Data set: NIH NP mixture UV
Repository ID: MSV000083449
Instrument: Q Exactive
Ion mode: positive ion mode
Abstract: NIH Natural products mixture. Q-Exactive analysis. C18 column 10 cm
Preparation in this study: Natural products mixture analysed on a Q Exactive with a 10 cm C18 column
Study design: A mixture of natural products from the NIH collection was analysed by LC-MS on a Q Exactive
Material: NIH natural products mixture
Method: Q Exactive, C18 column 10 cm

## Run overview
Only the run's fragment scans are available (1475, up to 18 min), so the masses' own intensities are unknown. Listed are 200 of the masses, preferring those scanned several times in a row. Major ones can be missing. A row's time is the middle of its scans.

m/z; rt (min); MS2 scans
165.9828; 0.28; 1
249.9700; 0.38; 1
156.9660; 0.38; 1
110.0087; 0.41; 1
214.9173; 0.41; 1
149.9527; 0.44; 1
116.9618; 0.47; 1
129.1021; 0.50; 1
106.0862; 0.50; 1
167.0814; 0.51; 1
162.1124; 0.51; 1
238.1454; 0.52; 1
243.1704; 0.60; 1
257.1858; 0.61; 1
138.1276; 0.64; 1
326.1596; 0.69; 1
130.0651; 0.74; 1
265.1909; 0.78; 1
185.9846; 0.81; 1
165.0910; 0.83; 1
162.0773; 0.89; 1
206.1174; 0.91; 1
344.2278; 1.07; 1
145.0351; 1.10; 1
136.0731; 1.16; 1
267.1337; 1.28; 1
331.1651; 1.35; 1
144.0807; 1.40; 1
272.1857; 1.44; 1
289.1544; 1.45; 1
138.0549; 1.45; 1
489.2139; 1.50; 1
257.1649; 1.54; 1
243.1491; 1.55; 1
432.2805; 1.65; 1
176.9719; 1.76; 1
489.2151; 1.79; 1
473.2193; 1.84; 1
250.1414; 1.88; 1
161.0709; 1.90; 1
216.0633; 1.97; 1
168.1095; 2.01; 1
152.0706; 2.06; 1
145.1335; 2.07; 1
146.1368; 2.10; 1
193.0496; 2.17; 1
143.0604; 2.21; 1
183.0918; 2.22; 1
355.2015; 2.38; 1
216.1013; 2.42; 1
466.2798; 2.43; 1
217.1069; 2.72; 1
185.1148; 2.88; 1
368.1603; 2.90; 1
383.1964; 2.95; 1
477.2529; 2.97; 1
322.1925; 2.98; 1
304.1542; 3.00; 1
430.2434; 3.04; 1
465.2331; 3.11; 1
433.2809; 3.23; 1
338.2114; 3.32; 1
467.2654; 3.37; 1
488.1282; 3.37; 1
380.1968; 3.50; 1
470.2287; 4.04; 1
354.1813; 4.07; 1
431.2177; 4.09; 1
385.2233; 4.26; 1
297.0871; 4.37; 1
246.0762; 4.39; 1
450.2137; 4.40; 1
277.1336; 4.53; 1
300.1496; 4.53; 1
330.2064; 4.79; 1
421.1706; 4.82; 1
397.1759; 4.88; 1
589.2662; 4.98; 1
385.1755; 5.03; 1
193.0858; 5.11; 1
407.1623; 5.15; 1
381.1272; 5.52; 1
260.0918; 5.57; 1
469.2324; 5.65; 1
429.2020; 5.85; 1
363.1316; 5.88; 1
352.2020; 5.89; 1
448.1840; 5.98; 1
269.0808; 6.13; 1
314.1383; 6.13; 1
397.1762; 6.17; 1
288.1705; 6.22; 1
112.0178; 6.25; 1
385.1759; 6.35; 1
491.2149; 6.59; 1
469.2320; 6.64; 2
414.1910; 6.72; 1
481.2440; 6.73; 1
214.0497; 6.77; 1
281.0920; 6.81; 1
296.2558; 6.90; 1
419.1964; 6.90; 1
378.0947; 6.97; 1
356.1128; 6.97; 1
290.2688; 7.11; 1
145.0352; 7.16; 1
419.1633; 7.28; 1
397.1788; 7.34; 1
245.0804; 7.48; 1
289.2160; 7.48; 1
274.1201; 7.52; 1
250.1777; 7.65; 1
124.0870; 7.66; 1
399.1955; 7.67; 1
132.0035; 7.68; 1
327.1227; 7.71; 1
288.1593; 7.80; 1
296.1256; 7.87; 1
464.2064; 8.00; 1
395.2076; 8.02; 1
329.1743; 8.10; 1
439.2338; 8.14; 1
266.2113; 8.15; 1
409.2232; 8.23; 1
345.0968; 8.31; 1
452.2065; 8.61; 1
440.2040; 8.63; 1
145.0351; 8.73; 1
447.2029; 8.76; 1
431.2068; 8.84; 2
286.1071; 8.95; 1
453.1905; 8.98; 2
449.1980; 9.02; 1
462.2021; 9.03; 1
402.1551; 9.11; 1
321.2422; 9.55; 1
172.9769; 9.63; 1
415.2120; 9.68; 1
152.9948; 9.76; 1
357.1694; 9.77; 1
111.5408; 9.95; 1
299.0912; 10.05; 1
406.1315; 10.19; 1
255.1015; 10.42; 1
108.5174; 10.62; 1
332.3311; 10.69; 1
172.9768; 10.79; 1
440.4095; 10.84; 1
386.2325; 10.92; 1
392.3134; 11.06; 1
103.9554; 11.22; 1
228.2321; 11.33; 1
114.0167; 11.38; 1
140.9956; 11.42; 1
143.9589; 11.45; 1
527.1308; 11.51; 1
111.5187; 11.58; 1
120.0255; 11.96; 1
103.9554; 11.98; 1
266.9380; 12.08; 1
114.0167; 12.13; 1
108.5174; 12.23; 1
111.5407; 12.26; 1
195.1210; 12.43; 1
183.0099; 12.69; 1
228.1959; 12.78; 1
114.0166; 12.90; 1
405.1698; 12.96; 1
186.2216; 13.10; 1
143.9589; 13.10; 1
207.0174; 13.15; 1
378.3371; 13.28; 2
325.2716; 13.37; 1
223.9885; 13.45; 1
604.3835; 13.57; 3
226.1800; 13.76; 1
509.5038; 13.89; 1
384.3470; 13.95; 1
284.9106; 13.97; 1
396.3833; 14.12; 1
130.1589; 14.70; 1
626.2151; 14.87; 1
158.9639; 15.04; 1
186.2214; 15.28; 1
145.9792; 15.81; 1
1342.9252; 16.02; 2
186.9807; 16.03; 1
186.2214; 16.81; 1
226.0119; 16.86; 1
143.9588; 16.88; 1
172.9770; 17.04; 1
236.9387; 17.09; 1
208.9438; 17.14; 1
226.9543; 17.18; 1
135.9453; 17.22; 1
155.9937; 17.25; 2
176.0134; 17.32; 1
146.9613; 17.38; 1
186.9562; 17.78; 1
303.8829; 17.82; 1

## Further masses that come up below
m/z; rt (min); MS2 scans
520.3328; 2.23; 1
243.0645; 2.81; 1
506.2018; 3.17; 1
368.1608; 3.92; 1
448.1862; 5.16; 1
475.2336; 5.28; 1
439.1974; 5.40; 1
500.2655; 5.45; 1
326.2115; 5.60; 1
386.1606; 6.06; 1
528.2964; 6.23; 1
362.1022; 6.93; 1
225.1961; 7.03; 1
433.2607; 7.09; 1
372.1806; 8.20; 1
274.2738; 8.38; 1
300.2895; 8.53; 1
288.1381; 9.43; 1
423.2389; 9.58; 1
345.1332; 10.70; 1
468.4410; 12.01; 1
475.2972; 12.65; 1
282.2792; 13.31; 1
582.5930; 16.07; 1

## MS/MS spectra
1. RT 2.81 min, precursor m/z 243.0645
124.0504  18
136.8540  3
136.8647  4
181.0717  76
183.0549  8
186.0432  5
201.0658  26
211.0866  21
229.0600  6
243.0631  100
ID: [M+H]+ of C9H11ClN4O2, probably 7-(2-Chloroethyl)theophylline, Cn1c(=O)c2c(ncn2CCCl)n(C)c1=O.
Possible structures for C9H11ClN4O2 [M+H]+ (probability): 7-(2-Chloroethyl)theophylline, Cn1c(=O)c2c(ncn2CCCl)n(C)c1=O, p=0.79; none of these, p=0.21

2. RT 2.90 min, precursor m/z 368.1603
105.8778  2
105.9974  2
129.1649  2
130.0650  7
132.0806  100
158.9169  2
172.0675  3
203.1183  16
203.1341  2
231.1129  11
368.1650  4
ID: Likely CC(NC(=O)C1Cc2ccccc2CN1)C(=O)Nc1ccc2c(c1)OCO2 or a close isomer (C20H21N3O4, [M+H]+). Likely class: Carboxylic acids and derivatives.

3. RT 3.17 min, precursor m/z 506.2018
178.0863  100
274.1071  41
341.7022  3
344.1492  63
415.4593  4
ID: Likely Alangiside, C=CC1C(OC2OC(CO)C(O)C(O)C2O)OC=C2C(=O)N3CCc4cc(OC)c(O)cc4C3CC21 or a close isomer (C25H31NO10, [M+H]+).
Possible structures for C25H31NO10 [M+H]+ (probability): Alangiside, C=CC1C(OC2OC(CO)C(O)C(O)C2O)OC=C2C(=O)N3CCc4cc(OC)c(O)cc4C3CC21, p=0.35; C=CC1C(OC2OC(CO)C(O)C(O)C2O)OC=C2C(=O)N3CCc4ccc(OC)c(O)c4C3CC21, p=0.04; C=CC1C(OC2OC(CO)C(O)C(O)C2O)OC=C2C(=O)N3CCc4cc(O)c(OC)cc4C3CC21, p=0.03; none of these, p=0.58

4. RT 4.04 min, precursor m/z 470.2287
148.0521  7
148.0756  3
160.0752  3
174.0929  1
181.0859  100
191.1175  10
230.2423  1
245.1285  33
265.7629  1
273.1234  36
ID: [M+H]+ of C25H31N3O6; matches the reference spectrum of COc1cc(CNC(=O)CCC(=O)N2CC3CC(C2)c2cccc(=O)n2C3)cc(OC)c1OC.

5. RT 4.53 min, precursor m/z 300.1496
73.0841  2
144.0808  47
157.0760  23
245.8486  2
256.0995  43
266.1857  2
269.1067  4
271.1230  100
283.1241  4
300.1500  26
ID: C20H17N3, [M+H]+: Komarovicine or an isomer (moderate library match). c1cnc2c(C3NCCc4c3[nH]c3ccccc43)cccc2c1

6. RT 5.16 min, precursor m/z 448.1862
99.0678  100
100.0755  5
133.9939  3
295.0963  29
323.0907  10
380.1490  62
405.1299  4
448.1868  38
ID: [M+H]+ of C25H25N3O5; best candidate, uncertain: COc1ccc(-c2cc(=O)oc3c(C)c(OCC(=O)NCCCn4ccnc4)ccc23)cc1. Likely class: Neoflavonoids.
Possible structures for C25H25N3O5 [M+H]+ (probability): COc1ccc(-c2cc(=O)oc3c(C)c(OCC(=O)NCCCn4ccnc4)ccc23)cc1, p=0.55; none of these, p=0.45

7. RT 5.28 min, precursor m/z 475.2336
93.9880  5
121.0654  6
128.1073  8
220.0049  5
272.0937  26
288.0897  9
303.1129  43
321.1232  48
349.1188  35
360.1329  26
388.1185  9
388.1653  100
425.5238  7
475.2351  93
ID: Level 3: C27H30N4O4 | [M+H]+ | c1c(C(=O)NCCCN2CCOCC2)nc(-c2ccc(OC)c(OC)c2)c2[nH]c3ccccc3c12 or isomer

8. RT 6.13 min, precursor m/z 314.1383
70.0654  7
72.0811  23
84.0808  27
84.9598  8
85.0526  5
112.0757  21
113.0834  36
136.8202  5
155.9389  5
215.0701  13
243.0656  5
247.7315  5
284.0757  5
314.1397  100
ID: [M+H]+ of C18H19NO4; best candidate, uncertain: O=C(COc1ccc2c3c(c(=O)oc2c1)CCC3)N1CCCC1.
Possible structures for C18H19NO4 [M+H]+ (probability): O=C(COc1ccc2c3c(c(=O)oc2c1)CCC3)N1CCCC1, p=0.51; none of these, p=0.49

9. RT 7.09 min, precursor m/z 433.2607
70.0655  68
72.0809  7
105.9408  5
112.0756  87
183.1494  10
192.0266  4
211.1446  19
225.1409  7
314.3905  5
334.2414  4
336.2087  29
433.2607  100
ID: [M+H]+ of C23H33FN4O3, probably CC(C)C(NC(=O)C1CCN(C(=O)C2CCCN2)CC1)C(=O)NCc1ccc(F)cc1. Likely class: Carboxylic acids and derivatives.
Possible structures for C23H33FN4O3 [M+H]+ (probability): CC(C)C(NC(=O)C1CCN(C(=O)C2CCCN2)CC1)C(=O)NCc1ccc(F)cc1, p=0.70; none of these, p=0.30

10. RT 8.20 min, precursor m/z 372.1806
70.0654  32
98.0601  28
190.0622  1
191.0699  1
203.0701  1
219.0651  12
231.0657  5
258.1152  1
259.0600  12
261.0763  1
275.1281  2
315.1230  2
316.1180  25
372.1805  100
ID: [M+H]+ of C21H25NO5: Cc1c(C)c2c(OCC(=O)NC3CC3)cc3c(c2oc1=O)CCC(C)(C)O3, or an isomer much like it.
Possible structures for C21H25NO5 [M+H]+ (probability): Cc1c(C)c2c(OCC(=O)NC3CC3)cc3c(c2oc1=O)CCC(C)(C)O3, p=0.30; CCc1cc(=O)oc2c3c(cc(OCC(=O)NC4CC4)c12)OC(C)(C)CC3, p=0.08; none of these, p=0.62

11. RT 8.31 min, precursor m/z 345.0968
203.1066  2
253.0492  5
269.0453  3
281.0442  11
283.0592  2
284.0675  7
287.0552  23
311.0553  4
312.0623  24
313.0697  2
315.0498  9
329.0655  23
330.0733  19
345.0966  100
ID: C18H16O7, seen as [M+H]+. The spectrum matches santin, COc1ccc(-c2oc3cc(O)c(OC)c(O)c3c(=O)c2OC)cc1 (MSI level 2).

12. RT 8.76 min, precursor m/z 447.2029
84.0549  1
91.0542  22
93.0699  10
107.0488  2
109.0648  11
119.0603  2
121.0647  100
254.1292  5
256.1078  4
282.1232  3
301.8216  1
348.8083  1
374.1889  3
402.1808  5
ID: [M+H]+ of C25H26N4O4; a weak lead is COc1ccccc1CNC(=O)C(C)N1C(=O)N2CCc3c([nH]c4ccccc34)C2(C)C1=O or something close to it. Likely class: Carboxylic acids and derivatives.

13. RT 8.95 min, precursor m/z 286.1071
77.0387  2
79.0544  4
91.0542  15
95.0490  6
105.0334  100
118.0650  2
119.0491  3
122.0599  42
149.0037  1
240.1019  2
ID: C16H15NO4, seen as [M+H]+. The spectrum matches N-Benzoyl-(2R,3S)-3-phenylisoserine, c1ccccc1C(=O)NC(c1ccccc1)C(O)C(=O)O (MSI level 2).

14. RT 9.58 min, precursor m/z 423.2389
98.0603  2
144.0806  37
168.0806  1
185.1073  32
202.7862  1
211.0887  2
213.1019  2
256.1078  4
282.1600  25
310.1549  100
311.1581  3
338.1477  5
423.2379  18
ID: Likely CC(C)C(C(=O)NC1CCCC1)N1C(=O)N2CCc3c([nH]c4ccccc34)C2(C)C1=O or a close isomer (C24H30N4O3, [M+H]+).

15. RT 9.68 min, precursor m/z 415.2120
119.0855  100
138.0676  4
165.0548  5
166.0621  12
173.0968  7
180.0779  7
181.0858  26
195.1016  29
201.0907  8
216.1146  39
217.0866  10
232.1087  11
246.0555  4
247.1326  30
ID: [M+H-H2O]+, C24H32O7, COc1c(OC)cc(C2OC(c3cc(OC)c(OC)c(OC)c3)C(C)C2C)cc1OC, 3,4-dimethyl-2,5-bis(3,4,5-trimethoxyphenyl)oxolane [level 2]

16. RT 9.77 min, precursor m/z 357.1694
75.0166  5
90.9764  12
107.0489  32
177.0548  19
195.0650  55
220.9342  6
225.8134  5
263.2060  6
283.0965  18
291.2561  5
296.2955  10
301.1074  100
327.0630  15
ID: Likely alpha,beta-Dihydroxanthohumol, COc1cc(O)c(CC=C(C)C)c(O)c1C(=O)CCc1ccc(O)cc1 or a close isomer (C21H24O5, [M+H]+).
Possible structures for C21H24O5 [M+H]+ (probability): alpha,beta-Dihydroxanthohumol, COc1cc(O)c(CC=C(C)C)c(O)c1C(=O)CCc1ccc(O)cc1, p=0.29; none of these, p=0.71

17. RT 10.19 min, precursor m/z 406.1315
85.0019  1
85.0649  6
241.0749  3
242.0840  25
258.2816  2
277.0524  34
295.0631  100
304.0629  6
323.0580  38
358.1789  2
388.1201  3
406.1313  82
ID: [M+H]+ of C23H20ClN3O2; best candidate, uncertain: O=C(NCC1CCCO1)c1cc2c([nH]c3ccccc32)c(-c2cccc(Cl)c2)n1.
Possible structures for C23H20ClN3O2 [M+H]+ (probability): O=C(NCC1CCCO1)c1cc2c([nH]c3ccccc32)c(-c2cccc(Cl)c2)n1, p=0.61; O=C(NCC1CCCO1)c1cc2c([nH]c3ccccc32)c(-c2ccccc2Cl)n1, p=0.18; none of these, p=0.21

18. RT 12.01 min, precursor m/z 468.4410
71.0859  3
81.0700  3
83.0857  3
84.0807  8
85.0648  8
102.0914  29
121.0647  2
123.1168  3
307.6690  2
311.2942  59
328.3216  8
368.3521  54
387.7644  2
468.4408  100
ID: Likely CCCCCCCCCCCCCCCCCC(=O)OCCN1C(C)(C)CC(O)CC1(C)C or a close isomer (C29H57NO3, [M+H]+). Likely class: Fatty Acyls.

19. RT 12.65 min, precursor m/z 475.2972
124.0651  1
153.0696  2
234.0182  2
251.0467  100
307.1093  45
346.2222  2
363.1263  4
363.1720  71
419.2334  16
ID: [M+H]+ of C28H43O4P; best candidate, uncertain: bis(2,4-ditert-butylphenyl) hydrogen phosphate, CC(C)(C)c1ccc(OP(=O)(O)Oc2ccc(C(C)(C)C)cc2C(C)(C)C)c(C(C)(C)C)c1.
Possible structures for C28H43O4P [M+H]+ (probability): bis(2,4-ditert-butylphenyl) hydrogen phosphate, CC(C)(C)c1ccc(OP(=O)(O)Oc2ccc(C(C)(C)C)cc2C(C)(C)C)c(C(C)(C)C)c1, p=0.59; none of these, p=0.41

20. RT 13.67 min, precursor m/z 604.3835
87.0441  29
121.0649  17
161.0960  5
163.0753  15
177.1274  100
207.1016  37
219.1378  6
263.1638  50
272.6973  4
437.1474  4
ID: [M+NH4]+ of C34H50O8; best candidate, uncertain: Cc1cc(CCC(=O)OCCOCCOCCOC(=O)CCc2cc(C)c(O)c(C(C)(C)C)c2)cc(C(C)(C)C)c1O. Likely class: Benzene and substituted derivatives.
Possible structures for C34H50O8 [M+NH4]+ (probability): Cc1cc(CCC(=O)OCCOCCOCCOC(=O)CCc2cc(C)c(O)c(C(C)(C)C)c2)cc(C(C)(C)C)c1O, p=0.63; none of these, p=0.37

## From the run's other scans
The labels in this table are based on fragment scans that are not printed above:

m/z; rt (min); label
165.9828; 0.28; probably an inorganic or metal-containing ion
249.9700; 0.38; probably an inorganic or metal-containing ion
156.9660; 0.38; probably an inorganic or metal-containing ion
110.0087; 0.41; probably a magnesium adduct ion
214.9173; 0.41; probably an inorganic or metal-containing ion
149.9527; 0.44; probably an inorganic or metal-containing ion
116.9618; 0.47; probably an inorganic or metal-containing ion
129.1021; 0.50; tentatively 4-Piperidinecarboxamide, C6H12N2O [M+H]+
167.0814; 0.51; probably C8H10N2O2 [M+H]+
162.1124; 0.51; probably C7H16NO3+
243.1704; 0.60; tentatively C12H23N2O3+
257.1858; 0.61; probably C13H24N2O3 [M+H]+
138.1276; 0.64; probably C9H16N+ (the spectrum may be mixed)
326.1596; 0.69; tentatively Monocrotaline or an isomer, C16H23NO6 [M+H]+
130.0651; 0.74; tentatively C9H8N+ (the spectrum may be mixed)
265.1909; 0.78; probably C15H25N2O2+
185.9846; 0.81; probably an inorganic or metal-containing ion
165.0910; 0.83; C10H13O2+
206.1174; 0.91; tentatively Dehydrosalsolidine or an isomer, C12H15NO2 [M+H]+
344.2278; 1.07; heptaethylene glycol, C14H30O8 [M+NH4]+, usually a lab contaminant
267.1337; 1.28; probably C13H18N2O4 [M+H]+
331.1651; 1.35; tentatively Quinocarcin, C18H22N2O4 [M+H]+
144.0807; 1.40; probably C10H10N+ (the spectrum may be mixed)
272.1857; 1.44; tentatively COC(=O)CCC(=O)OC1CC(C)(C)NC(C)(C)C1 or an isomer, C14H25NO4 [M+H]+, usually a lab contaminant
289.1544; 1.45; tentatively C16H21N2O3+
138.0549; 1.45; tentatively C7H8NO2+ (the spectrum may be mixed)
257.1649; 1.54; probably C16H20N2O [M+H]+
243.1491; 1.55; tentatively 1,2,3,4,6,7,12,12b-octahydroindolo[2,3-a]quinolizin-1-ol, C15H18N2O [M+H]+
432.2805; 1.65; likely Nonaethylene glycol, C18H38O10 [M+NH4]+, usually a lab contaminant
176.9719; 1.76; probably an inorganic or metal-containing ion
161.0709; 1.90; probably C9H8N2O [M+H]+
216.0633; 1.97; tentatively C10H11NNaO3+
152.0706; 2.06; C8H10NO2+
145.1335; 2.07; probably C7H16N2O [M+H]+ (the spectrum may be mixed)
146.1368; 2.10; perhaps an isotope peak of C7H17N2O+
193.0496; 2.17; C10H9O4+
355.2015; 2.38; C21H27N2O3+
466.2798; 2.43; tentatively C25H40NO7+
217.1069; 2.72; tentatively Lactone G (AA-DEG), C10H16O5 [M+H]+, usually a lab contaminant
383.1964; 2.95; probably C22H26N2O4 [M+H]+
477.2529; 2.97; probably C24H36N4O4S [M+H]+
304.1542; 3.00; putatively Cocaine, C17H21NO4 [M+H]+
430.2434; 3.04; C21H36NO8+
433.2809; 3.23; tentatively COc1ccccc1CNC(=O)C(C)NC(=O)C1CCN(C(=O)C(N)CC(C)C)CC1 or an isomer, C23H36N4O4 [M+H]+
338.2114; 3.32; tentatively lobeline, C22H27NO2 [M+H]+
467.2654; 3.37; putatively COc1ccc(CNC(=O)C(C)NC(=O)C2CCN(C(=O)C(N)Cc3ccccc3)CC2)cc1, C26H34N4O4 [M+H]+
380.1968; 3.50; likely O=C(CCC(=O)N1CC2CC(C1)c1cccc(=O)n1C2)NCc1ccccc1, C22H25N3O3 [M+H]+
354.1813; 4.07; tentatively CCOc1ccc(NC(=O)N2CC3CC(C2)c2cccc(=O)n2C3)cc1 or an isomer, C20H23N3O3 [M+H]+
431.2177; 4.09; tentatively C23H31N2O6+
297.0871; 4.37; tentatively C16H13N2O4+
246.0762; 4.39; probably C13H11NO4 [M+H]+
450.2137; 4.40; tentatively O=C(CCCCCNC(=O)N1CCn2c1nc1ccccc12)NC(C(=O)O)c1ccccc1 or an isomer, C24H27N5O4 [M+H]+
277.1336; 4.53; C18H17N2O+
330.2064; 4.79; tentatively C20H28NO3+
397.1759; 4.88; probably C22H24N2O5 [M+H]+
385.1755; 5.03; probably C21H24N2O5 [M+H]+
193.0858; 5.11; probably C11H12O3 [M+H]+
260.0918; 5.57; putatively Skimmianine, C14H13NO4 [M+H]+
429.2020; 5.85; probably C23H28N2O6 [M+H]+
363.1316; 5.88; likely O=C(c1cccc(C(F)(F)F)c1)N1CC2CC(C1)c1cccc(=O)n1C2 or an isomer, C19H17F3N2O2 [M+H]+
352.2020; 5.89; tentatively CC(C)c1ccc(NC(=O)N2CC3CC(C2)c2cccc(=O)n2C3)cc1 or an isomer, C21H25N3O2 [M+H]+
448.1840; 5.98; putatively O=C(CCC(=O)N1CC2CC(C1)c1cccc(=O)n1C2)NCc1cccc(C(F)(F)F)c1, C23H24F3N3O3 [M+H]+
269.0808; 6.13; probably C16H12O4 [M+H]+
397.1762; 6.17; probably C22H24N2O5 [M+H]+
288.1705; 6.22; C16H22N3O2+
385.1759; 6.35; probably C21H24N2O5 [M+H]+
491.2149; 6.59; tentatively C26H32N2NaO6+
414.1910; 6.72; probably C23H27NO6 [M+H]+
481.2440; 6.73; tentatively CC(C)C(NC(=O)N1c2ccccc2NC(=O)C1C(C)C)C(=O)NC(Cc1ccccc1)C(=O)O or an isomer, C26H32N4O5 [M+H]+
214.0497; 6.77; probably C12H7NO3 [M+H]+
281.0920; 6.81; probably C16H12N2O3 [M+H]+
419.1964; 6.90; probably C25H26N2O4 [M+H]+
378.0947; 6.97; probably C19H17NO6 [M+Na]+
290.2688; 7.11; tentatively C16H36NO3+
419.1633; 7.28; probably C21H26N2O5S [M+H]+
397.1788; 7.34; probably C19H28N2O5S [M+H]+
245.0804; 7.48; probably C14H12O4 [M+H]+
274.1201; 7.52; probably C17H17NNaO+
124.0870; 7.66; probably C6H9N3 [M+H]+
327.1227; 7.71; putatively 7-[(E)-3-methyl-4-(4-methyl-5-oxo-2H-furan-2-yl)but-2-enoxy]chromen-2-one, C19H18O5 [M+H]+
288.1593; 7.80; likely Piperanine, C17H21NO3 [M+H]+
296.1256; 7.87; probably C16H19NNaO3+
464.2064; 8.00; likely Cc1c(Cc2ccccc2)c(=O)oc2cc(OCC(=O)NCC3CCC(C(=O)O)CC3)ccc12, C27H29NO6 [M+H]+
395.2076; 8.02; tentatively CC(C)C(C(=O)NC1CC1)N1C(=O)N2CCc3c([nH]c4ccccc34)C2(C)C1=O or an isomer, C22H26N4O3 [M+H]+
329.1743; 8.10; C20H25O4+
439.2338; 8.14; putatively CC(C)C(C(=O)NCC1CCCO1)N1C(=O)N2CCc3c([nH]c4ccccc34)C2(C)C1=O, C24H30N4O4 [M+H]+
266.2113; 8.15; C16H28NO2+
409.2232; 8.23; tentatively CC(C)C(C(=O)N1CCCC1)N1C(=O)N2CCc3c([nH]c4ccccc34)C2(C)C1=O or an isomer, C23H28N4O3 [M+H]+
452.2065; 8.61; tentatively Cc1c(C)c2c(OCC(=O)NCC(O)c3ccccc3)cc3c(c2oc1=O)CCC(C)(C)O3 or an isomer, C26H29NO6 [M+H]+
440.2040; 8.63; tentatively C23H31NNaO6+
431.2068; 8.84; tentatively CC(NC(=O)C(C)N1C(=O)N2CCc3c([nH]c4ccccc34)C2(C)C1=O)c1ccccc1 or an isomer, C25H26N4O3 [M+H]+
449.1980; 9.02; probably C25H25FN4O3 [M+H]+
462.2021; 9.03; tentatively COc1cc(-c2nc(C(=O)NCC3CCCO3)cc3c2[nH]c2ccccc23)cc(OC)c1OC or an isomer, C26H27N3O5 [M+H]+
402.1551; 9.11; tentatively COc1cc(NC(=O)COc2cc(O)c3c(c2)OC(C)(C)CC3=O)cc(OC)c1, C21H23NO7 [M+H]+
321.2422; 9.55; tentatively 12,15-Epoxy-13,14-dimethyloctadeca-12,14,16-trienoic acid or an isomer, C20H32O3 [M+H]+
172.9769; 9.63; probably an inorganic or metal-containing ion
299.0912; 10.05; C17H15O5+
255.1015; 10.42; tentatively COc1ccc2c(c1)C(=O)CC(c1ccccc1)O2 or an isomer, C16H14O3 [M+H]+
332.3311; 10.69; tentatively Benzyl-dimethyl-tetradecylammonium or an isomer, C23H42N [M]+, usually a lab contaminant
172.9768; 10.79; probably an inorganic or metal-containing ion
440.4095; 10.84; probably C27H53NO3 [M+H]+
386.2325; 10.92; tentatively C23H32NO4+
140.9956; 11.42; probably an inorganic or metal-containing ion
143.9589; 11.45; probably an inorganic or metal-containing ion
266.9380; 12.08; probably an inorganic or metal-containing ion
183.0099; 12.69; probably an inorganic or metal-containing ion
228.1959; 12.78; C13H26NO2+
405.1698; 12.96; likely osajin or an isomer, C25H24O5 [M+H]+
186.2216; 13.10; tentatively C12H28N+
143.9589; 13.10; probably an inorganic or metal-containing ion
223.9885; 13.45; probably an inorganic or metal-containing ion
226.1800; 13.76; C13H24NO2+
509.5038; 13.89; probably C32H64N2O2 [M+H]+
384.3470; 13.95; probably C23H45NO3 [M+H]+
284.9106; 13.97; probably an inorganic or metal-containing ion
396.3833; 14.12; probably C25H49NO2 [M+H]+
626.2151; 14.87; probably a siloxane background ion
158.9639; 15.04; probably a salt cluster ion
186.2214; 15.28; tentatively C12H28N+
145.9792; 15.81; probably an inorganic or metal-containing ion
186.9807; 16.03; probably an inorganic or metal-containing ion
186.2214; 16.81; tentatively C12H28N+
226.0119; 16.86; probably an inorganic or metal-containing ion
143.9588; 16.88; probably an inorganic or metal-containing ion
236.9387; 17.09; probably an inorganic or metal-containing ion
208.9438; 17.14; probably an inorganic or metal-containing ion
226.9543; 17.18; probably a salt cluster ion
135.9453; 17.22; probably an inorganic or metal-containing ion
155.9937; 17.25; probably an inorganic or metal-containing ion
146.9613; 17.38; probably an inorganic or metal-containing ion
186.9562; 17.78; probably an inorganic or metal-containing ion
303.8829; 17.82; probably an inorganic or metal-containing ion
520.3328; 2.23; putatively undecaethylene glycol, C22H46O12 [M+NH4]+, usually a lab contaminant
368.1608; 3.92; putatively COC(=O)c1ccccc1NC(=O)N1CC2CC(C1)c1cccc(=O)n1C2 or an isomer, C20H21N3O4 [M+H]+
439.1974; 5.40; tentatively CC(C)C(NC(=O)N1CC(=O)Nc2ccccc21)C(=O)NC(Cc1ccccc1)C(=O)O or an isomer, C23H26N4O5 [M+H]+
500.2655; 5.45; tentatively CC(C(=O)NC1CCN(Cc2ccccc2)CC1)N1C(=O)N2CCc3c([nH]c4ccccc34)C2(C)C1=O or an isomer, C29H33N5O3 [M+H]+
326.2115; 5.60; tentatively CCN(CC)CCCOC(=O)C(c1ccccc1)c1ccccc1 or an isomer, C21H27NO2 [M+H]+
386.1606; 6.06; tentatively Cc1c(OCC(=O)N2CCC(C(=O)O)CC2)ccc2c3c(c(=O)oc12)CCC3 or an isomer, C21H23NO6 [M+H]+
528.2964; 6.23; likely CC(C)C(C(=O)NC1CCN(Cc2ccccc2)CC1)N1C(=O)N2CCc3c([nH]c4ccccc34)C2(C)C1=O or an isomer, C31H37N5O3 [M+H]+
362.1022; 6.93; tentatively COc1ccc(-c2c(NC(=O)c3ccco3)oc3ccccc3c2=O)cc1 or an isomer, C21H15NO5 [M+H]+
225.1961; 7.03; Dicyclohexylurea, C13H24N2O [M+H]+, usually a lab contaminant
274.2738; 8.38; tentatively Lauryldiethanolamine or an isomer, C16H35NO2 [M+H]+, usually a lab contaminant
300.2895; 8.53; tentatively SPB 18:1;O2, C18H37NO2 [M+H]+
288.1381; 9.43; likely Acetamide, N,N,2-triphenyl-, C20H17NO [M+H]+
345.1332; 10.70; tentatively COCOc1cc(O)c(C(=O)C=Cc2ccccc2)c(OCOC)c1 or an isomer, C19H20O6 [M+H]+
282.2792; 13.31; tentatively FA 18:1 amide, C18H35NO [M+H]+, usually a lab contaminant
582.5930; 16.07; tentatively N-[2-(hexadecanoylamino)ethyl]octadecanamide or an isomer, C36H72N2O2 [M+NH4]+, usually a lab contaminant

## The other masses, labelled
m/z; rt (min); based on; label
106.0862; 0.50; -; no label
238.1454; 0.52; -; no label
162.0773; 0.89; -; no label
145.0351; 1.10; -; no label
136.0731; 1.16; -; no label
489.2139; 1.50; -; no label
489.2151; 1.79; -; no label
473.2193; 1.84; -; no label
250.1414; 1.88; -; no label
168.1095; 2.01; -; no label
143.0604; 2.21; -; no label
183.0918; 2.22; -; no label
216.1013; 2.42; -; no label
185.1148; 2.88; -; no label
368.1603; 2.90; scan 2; likely CC(NC(=O)C1Cc2ccccc2CN1)C(=O)Nc1ccc2c(c1)OCO2 or an isomer, C20H21N3O4 [M+H]+
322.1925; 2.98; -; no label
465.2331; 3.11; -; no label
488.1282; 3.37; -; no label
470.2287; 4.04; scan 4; putatively COc1cc(CNC(=O)CCC(=O)N2CC3CC(C2)c2cccc(=O)n2C3)cc(OC)c1OC, C25H31N3O6 [M+H]+
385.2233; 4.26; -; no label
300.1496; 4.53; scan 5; tentatively Komarovicine or an isomer, C20H17N3 [M+H]+
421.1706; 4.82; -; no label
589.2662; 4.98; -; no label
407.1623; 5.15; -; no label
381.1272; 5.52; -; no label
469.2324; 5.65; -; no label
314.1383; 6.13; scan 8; tentatively O=C(COc1ccc2c3c(c(=O)oc2c1)CCC3)N1CCCC1, C18H19NO4 [M+H]+
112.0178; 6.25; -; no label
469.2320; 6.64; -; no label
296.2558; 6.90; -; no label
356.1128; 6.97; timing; probably [M+H]+ of the molecule that gives 378.0947 (C19H17NO6)
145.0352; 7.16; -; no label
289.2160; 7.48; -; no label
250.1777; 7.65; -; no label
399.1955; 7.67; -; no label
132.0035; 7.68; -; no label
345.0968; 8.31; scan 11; putatively santin, C18H16O7 [M+H]+
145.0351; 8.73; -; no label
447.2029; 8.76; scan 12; tentatively COc1ccccc1CNC(=O)C(C)N1C(=O)N2CCc3c([nH]c4ccccc34)C2(C)C1=O or an isomer, C25H26N4O4 [M+H]+
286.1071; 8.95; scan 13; putatively N-Benzoyl-(2R,3S)-3-phenylisoserine, C16H15NO4 [M+H]+
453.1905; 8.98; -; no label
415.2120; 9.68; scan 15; putatively 3,4-dimethyl-2,5-bis(3,4,5-trimethoxyphenyl)oxolane, C24H32O7 [M+H-H2O]+
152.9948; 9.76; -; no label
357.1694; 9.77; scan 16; likely alpha,beta-Dihydroxanthohumol or an isomer, C21H24O5 [M+H]+
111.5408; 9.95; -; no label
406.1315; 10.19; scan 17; tentatively O=C(NCC1CCCO1)c1cc2c([nH]c3ccccc32)c(-c2cccc(Cl)c2)n1, C23H20ClN3O2 [M+H]+
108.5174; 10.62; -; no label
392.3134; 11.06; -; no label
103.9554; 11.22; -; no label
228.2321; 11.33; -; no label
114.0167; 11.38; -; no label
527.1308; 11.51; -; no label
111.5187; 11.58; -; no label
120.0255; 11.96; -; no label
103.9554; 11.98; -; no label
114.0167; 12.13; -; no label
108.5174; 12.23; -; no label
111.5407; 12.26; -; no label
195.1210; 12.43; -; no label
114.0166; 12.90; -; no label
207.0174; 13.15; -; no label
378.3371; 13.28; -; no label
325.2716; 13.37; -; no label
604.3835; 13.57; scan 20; tentatively Cc1cc(CCC(=O)OCCOCCOCCOC(=O)CCc2cc(C)c(O)c(C(C)(C)C)c2)cc(C(C)(C)C)c1O, C34H50O8 [M+NH4]+, usually a lab contaminant
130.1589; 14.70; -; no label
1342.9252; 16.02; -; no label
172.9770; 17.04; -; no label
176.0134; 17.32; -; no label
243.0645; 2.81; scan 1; likely 7-(2-Chloroethyl)theophylline, C9H11ClN4O2 [M+H]+
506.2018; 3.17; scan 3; likely Alangiside or an isomer, C25H31NO10 [M+H]+
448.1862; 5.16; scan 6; tentatively COc1ccc(-c2cc(=O)oc3c(C)c(OCC(=O)NCCCn4ccnc4)ccc23)cc1, C25H25N3O5 [M+H]+
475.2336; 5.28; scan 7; tentatively COc1ccc(-c2nc(C(=O)NCCCN3CCOCC3)cc3c2[nH]c2ccccc23)cc1OC or an isomer, C27H30N4O4 [M+H]+
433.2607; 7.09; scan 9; likely CC(C)C(NC(=O)C1CCN(C(=O)C2CCCN2)CC1)C(=O)NCc1ccc(F)cc1, C23H33FN4O3 [M+H]+
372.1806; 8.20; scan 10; Cc1c(C)c2c(OCC(=O)NC3CC3)cc3c(c2oc1=O)CCC(C)(C)O3 or an isomer, C21H25NO5 [M+H]+
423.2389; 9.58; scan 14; likely CC(C)C(C(=O)NC1CCCC1)N1C(=O)N2CCc3c([nH]c4ccccc34)C2(C)C1=O or an isomer, C24H30N4O3 [M+H]+
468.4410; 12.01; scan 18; likely CCCCCCCCCCCCCCCCCC(=O)OCCN1C(C)(C)CC(O)CC1(C)C or an isomer, C29H57NO3 [M+H]+, usually a lab contaminant
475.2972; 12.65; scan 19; tentatively bis(2,4-ditert-butylphenyl) hydrogen phosphate, C28H43O4P [M+H]+, usually a lab contaminant

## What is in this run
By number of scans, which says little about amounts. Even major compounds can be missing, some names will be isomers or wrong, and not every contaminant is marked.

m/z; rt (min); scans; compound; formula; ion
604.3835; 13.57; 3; tentatively Cc1cc(CCC(=O)OCCOCCOCCOC(=O)CCc2cc(C)c(O)c(C(C)(C)C)c2)cc(C(C)(C)C)c1O, usually a lab contaminant; C34H50O8; [M+NH4]+
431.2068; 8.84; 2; tentatively CC(NC(=O)C(C)N1C(=O)N2CCc3c([nH]c4ccccc34)C2(C)C1=O)c1ccccc1 or an isomer; C25H26N4O3; [M+H]+
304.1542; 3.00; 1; putatively Cocaine; C17H21NO4; [M+H]+
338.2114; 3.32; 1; tentatively lobeline; C22H27NO2; [M+H]+
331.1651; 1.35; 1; tentatively Quinocarcin; C18H22N2O4; [M+H]+
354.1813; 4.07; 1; tentatively CCOc1ccc(NC(=O)N2CC3CC(C2)c2cccc(=O)n2C3)cc1 or an isomer; C20H23N3O3; [M+H]+
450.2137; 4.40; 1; tentatively O=C(CCCCCNC(=O)N1CCn2c1nc1ccccc12)NC(C(=O)O)c1ccccc1 or an isomer; C24H27N5O4; [M+H]+
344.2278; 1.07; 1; heptaethylene glycol, usually a lab contaminant; C14H30O8; [M+NH4]+
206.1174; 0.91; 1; tentatively Dehydrosalsolidine or an isomer; C12H15NO2; [M+H]+
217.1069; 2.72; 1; tentatively Lactone G (AA-DEG), usually a lab contaminant; C10H16O5; [M+H]+
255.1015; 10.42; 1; tentatively COc1ccc2c(c1)C(=O)CC(c1ccccc1)O2 or an isomer; C16H14O3; [M+H]+
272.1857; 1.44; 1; tentatively COC(=O)CCC(=O)OC1CC(C)(C)NC(C)(C)C1 or an isomer, usually a lab contaminant; C14H25NO4; [M+H]+
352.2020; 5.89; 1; tentatively CC(C)c1ccc(NC(=O)N2CC3CC(C2)c2cccc(=O)n2C3)cc1 or an isomer; C21H25N3O2; [M+H]+
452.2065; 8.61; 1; tentatively Cc1c(C)c2c(OCC(=O)NCC(O)c3ccccc3)cc3c(c2oc1=O)CCC(C)(C)O3 or an isomer; C26H29NO6; [M+H]+
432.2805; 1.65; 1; likely Nonaethylene glycol, usually a lab contaminant; C18H38O10; [M+NH4]+
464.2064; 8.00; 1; likely Cc1c(Cc2ccccc2)c(=O)oc2cc(OCC(=O)NCC3CCC(C(=O)O)CC3)ccc12; C27H29NO6; [M+H]+
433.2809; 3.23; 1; tentatively COc1ccccc1CNC(=O)C(C)NC(=O)C1CCN(C(=O)C(N)CC(C)C)CC1 or an isomer; C23H36N4O4; [M+H]+
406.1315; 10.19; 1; tentatively O=C(NCC1CCCO1)c1cc2c([nH]c3ccccc32)c(-c2cccc(Cl)c2)n1; C23H20ClN3O2; [M+H]+
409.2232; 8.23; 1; tentatively CC(C)C(C(=O)N1CCCC1)N1C(=O)N2CCc3c([nH]c4ccccc34)C2(C)C1=O or an isomer; C23H28N4O3; [M+H]+
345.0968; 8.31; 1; putatively santin; C18H16O7; [M+H]+
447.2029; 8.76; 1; tentatively COc1ccccc1CNC(=O)C(C)N1C(=O)N2CCc3c([nH]c4ccccc34)C2(C)C1=O or an isomer; C25H26N4O4; [M+H]+
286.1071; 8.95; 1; putatively N-Benzoyl-(2R,3S)-3-phenylisoserine; C16H15NO4; [M+H]+
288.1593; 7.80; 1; likely Piperanine; C17H21NO3; [M+H]+
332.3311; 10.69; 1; tentatively Benzyl-dimethyl-tetradecylammonium or an isomer, usually a lab contaminant; C23H42N; [M]+
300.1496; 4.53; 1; tentatively Komarovicine or an isomer; C20H17N3; [M+H]+
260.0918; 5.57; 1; putatively Skimmianine; C14H13NO4; [M+H]+
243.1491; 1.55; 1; tentatively 1,2,3,4,6,7,12,12b-octahydroindolo[2,3-a]quinolizin-1-ol; C15H18N2O; [M+H]+
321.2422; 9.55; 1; tentatively 12,15-Epoxy-13,14-dimethyloctadeca-12,14,16-trienoic acid or an isomer; C20H32O3; [M+H]+
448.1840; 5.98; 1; putatively O=C(CCC(=O)N1CC2CC(C1)c1cccc(=O)n1C2)NCc1cccc(C(F)(F)F)c1; C23H24F3N3O3; [M+H]+
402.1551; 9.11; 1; tentatively COc1cc(NC(=O)COc2cc(O)c3c(c2)OC(C)(C)CC3=O)cc(OC)c1; C21H23NO7; [M+H]+
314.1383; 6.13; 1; tentatively O=C(COc1ccc2c3c(c(=O)oc2c1)CCC3)N1CCCC1; C18H19NO4; [M+H]+
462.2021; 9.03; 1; tentatively COc1cc(-c2nc(C(=O)NCC3CCCO3)cc3c2[nH]c2ccccc23)cc(OC)c1OC or an isomer; C26H27N3O5; [M+H]+
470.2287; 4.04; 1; putatively COc1cc(CNC(=O)CCC(=O)N2CC3CC(C2)c2cccc(=O)n2C3)cc(OC)c1OC; C25H31N3O6; [M+H]+
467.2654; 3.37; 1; putatively COc1ccc(CNC(=O)C(C)NC(=O)C2CCN(C(=O)C(N)Cc3ccccc3)CC2)cc1; C26H34N4O4; [M+H]+
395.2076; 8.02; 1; tentatively CC(C)C(C(=O)NC1CC1)N1C(=O)N2CCc3c([nH]c4ccccc34)C2(C)C1=O or an isomer; C22H26N4O3; [M+H]+
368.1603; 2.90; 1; likely CC(NC(=O)C1Cc2ccccc2CN1)C(=O)Nc1ccc2c(c1)OCO2 or an isomer; C20H21N3O4; [M+H]+
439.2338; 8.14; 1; putatively CC(C)C(C(=O)NCC1CCCO1)N1C(=O)N2CCc3c([nH]c4ccccc34)C2(C)C1=O; C24H30N4O4; [M+H]+
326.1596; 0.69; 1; tentatively Monocrotaline or an isomer; C16H23NO6; [M+H]+
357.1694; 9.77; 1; likely alpha,beta-Dihydroxanthohumol or an isomer; C21H24O5; [M+H]+
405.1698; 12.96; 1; likely osajin or an isomer; C25H24O5; [M+H]+
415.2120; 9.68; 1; putatively 3,4-dimethyl-2,5-bis(3,4,5-trimethoxyphenyl)oxolane; C24H32O7; [M+H-H2O]+
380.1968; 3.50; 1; likely O=C(CCC(=O)N1CC2CC(C1)c1cccc(=O)n1C2)NCc1ccccc1; C22H25N3O3; [M+H]+
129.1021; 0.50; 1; tentatively 4-Piperidinecarboxamide; C6H12N2O; [M+H]+
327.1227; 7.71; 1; putatively 7-[(E)-3-methyl-4-(4-methyl-5-oxo-2H-furan-2-yl)but-2-enoxy]chromen-2-one; C19H18O5; [M+H]+
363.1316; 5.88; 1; likely O=C(c1cccc(C(F)(F)F)c1)N1CC2CC(C1)c1cccc(=O)n1C2 or an isomer; C19H17F3N2O2; [M+H]+
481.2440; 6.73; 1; tentatively CC(C)C(NC(=O)N1c2ccccc2NC(=O)C1C(C)C)C(=O)NC(Cc1ccccc1)C(=O)O or an isomer; C26H32N4O5; [M+H]+
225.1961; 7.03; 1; Dicyclohexylurea, usually a lab contaminant; C13H24N2O; [M+H]+
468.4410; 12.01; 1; likely CCCCCCCCCCCCCCCCCC(=O)OCCN1C(C)(C)CC(O)CC1(C)C or an isomer, usually a lab contaminant; C29H57NO3; [M+H]+
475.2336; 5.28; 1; tentatively COc1ccc(-c2nc(C(=O)NCCCN3CCOCC3)cc3c2[nH]c2ccccc23)cc1OC or an isomer; C27H30N4O4; [M+H]+
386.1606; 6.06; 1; tentatively Cc1c(OCC(=O)N2CCC(C(=O)O)CC2)ccc2c3c(c(=O)oc12)CCC3 or an isomer; C21H23NO6; [M+H]+
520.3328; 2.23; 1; putatively undecaethylene glycol, usually a lab contaminant; C22H46O12; [M+NH4]+
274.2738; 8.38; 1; tentatively Lauryldiethanolamine or an isomer, usually a lab contaminant; C16H35NO2; [M+H]+
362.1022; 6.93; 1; tentatively COc1ccc(-c2c(NC(=O)c3ccco3)oc3ccccc3c2=O)cc1 or an isomer; C21H15NO5; [M+H]+
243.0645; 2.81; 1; likely 7-(2-Chloroethyl)theophylline; C9H11ClN4O2; [M+H]+
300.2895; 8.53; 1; tentatively SPB 18:1;O2; C18H37NO2; [M+H]+
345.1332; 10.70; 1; tentatively COCOc1cc(O)c(C(=O)C=Cc2ccccc2)c(OCOC)c1 or an isomer; C19H20O6; [M+H]+
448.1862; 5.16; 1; tentatively COc1ccc(-c2cc(=O)oc3c(C)c(OCC(=O)NCCCn4ccnc4)ccc23)cc1; C25H25N3O5; [M+H]+
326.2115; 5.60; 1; tentatively CCN(CC)CCCOC(=O)C(c1ccccc1)c1ccccc1 or an isomer; C21H27NO2; [M+H]+
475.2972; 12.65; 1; tentatively bis(2,4-ditert-butylphenyl) hydrogen phosphate, usually a lab contaminant; C28H43O4P; [M+H]+
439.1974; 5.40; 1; tentatively CC(C)C(NC(=O)N1CC(=O)Nc2ccccc21)C(=O)NC(Cc1ccccc1)C(=O)O or an isomer; C23H26N4O5; [M+H]+
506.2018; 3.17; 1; likely Alangiside or an isomer; C25H31NO10; [M+H]+
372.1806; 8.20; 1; Cc1c(C)c2c(OCC(=O)NC3CC3)cc3c(c2oc1=O)CCC(C)(C)O3 or an isomer; C21H25NO5; [M+H]+
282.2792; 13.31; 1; tentatively FA 18:1 amide, usually a lab contaminant; C18H35NO; [M+H]+
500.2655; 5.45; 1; tentatively CC(C(=O)NC1CCN(Cc2ccccc2)CC1)N1C(=O)N2CCc3c([nH]c4ccccc34)C2(C)C1=O or an isomer; C29H33N5O3; [M+H]+
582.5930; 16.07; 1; tentatively N-[2-(hexadecanoylamino)ethyl]octadecanamide or an isomer, usually a lab contaminant; C36H72N2O2; [M+NH4]+
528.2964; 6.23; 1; likely CC(C)C(C(=O)NC1CCN(Cc2ccccc2)CC1)N1C(=O)N2CCc3c([nH]c4ccccc34)C2(C)C1=O or an isomer; C31H37N5O3; [M+H]+
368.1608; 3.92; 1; putatively COC(=O)c1ccccc1NC(=O)N1CC2CC(C1)c1cccc(=O)n1C2 or an isomer; C20H21N3O4; [M+H]+
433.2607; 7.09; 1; likely CC(C)C(NC(=O)C1CCN(C(=O)C2CCCN2)CC1)C(=O)NCc1ccc(F)cc1; C23H33FN4O3; [M+H]+
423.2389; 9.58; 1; likely CC(C)C(C(=O)NC1CCCC1)N1C(=O)N2CCc3c([nH]c4ccccc34)C2(C)C1=O or an isomer; C24H30N4O3; [M+H]+
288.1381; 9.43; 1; likely Acetamide, N,N,2-triphenyl-; C20H17NO; [M+H]+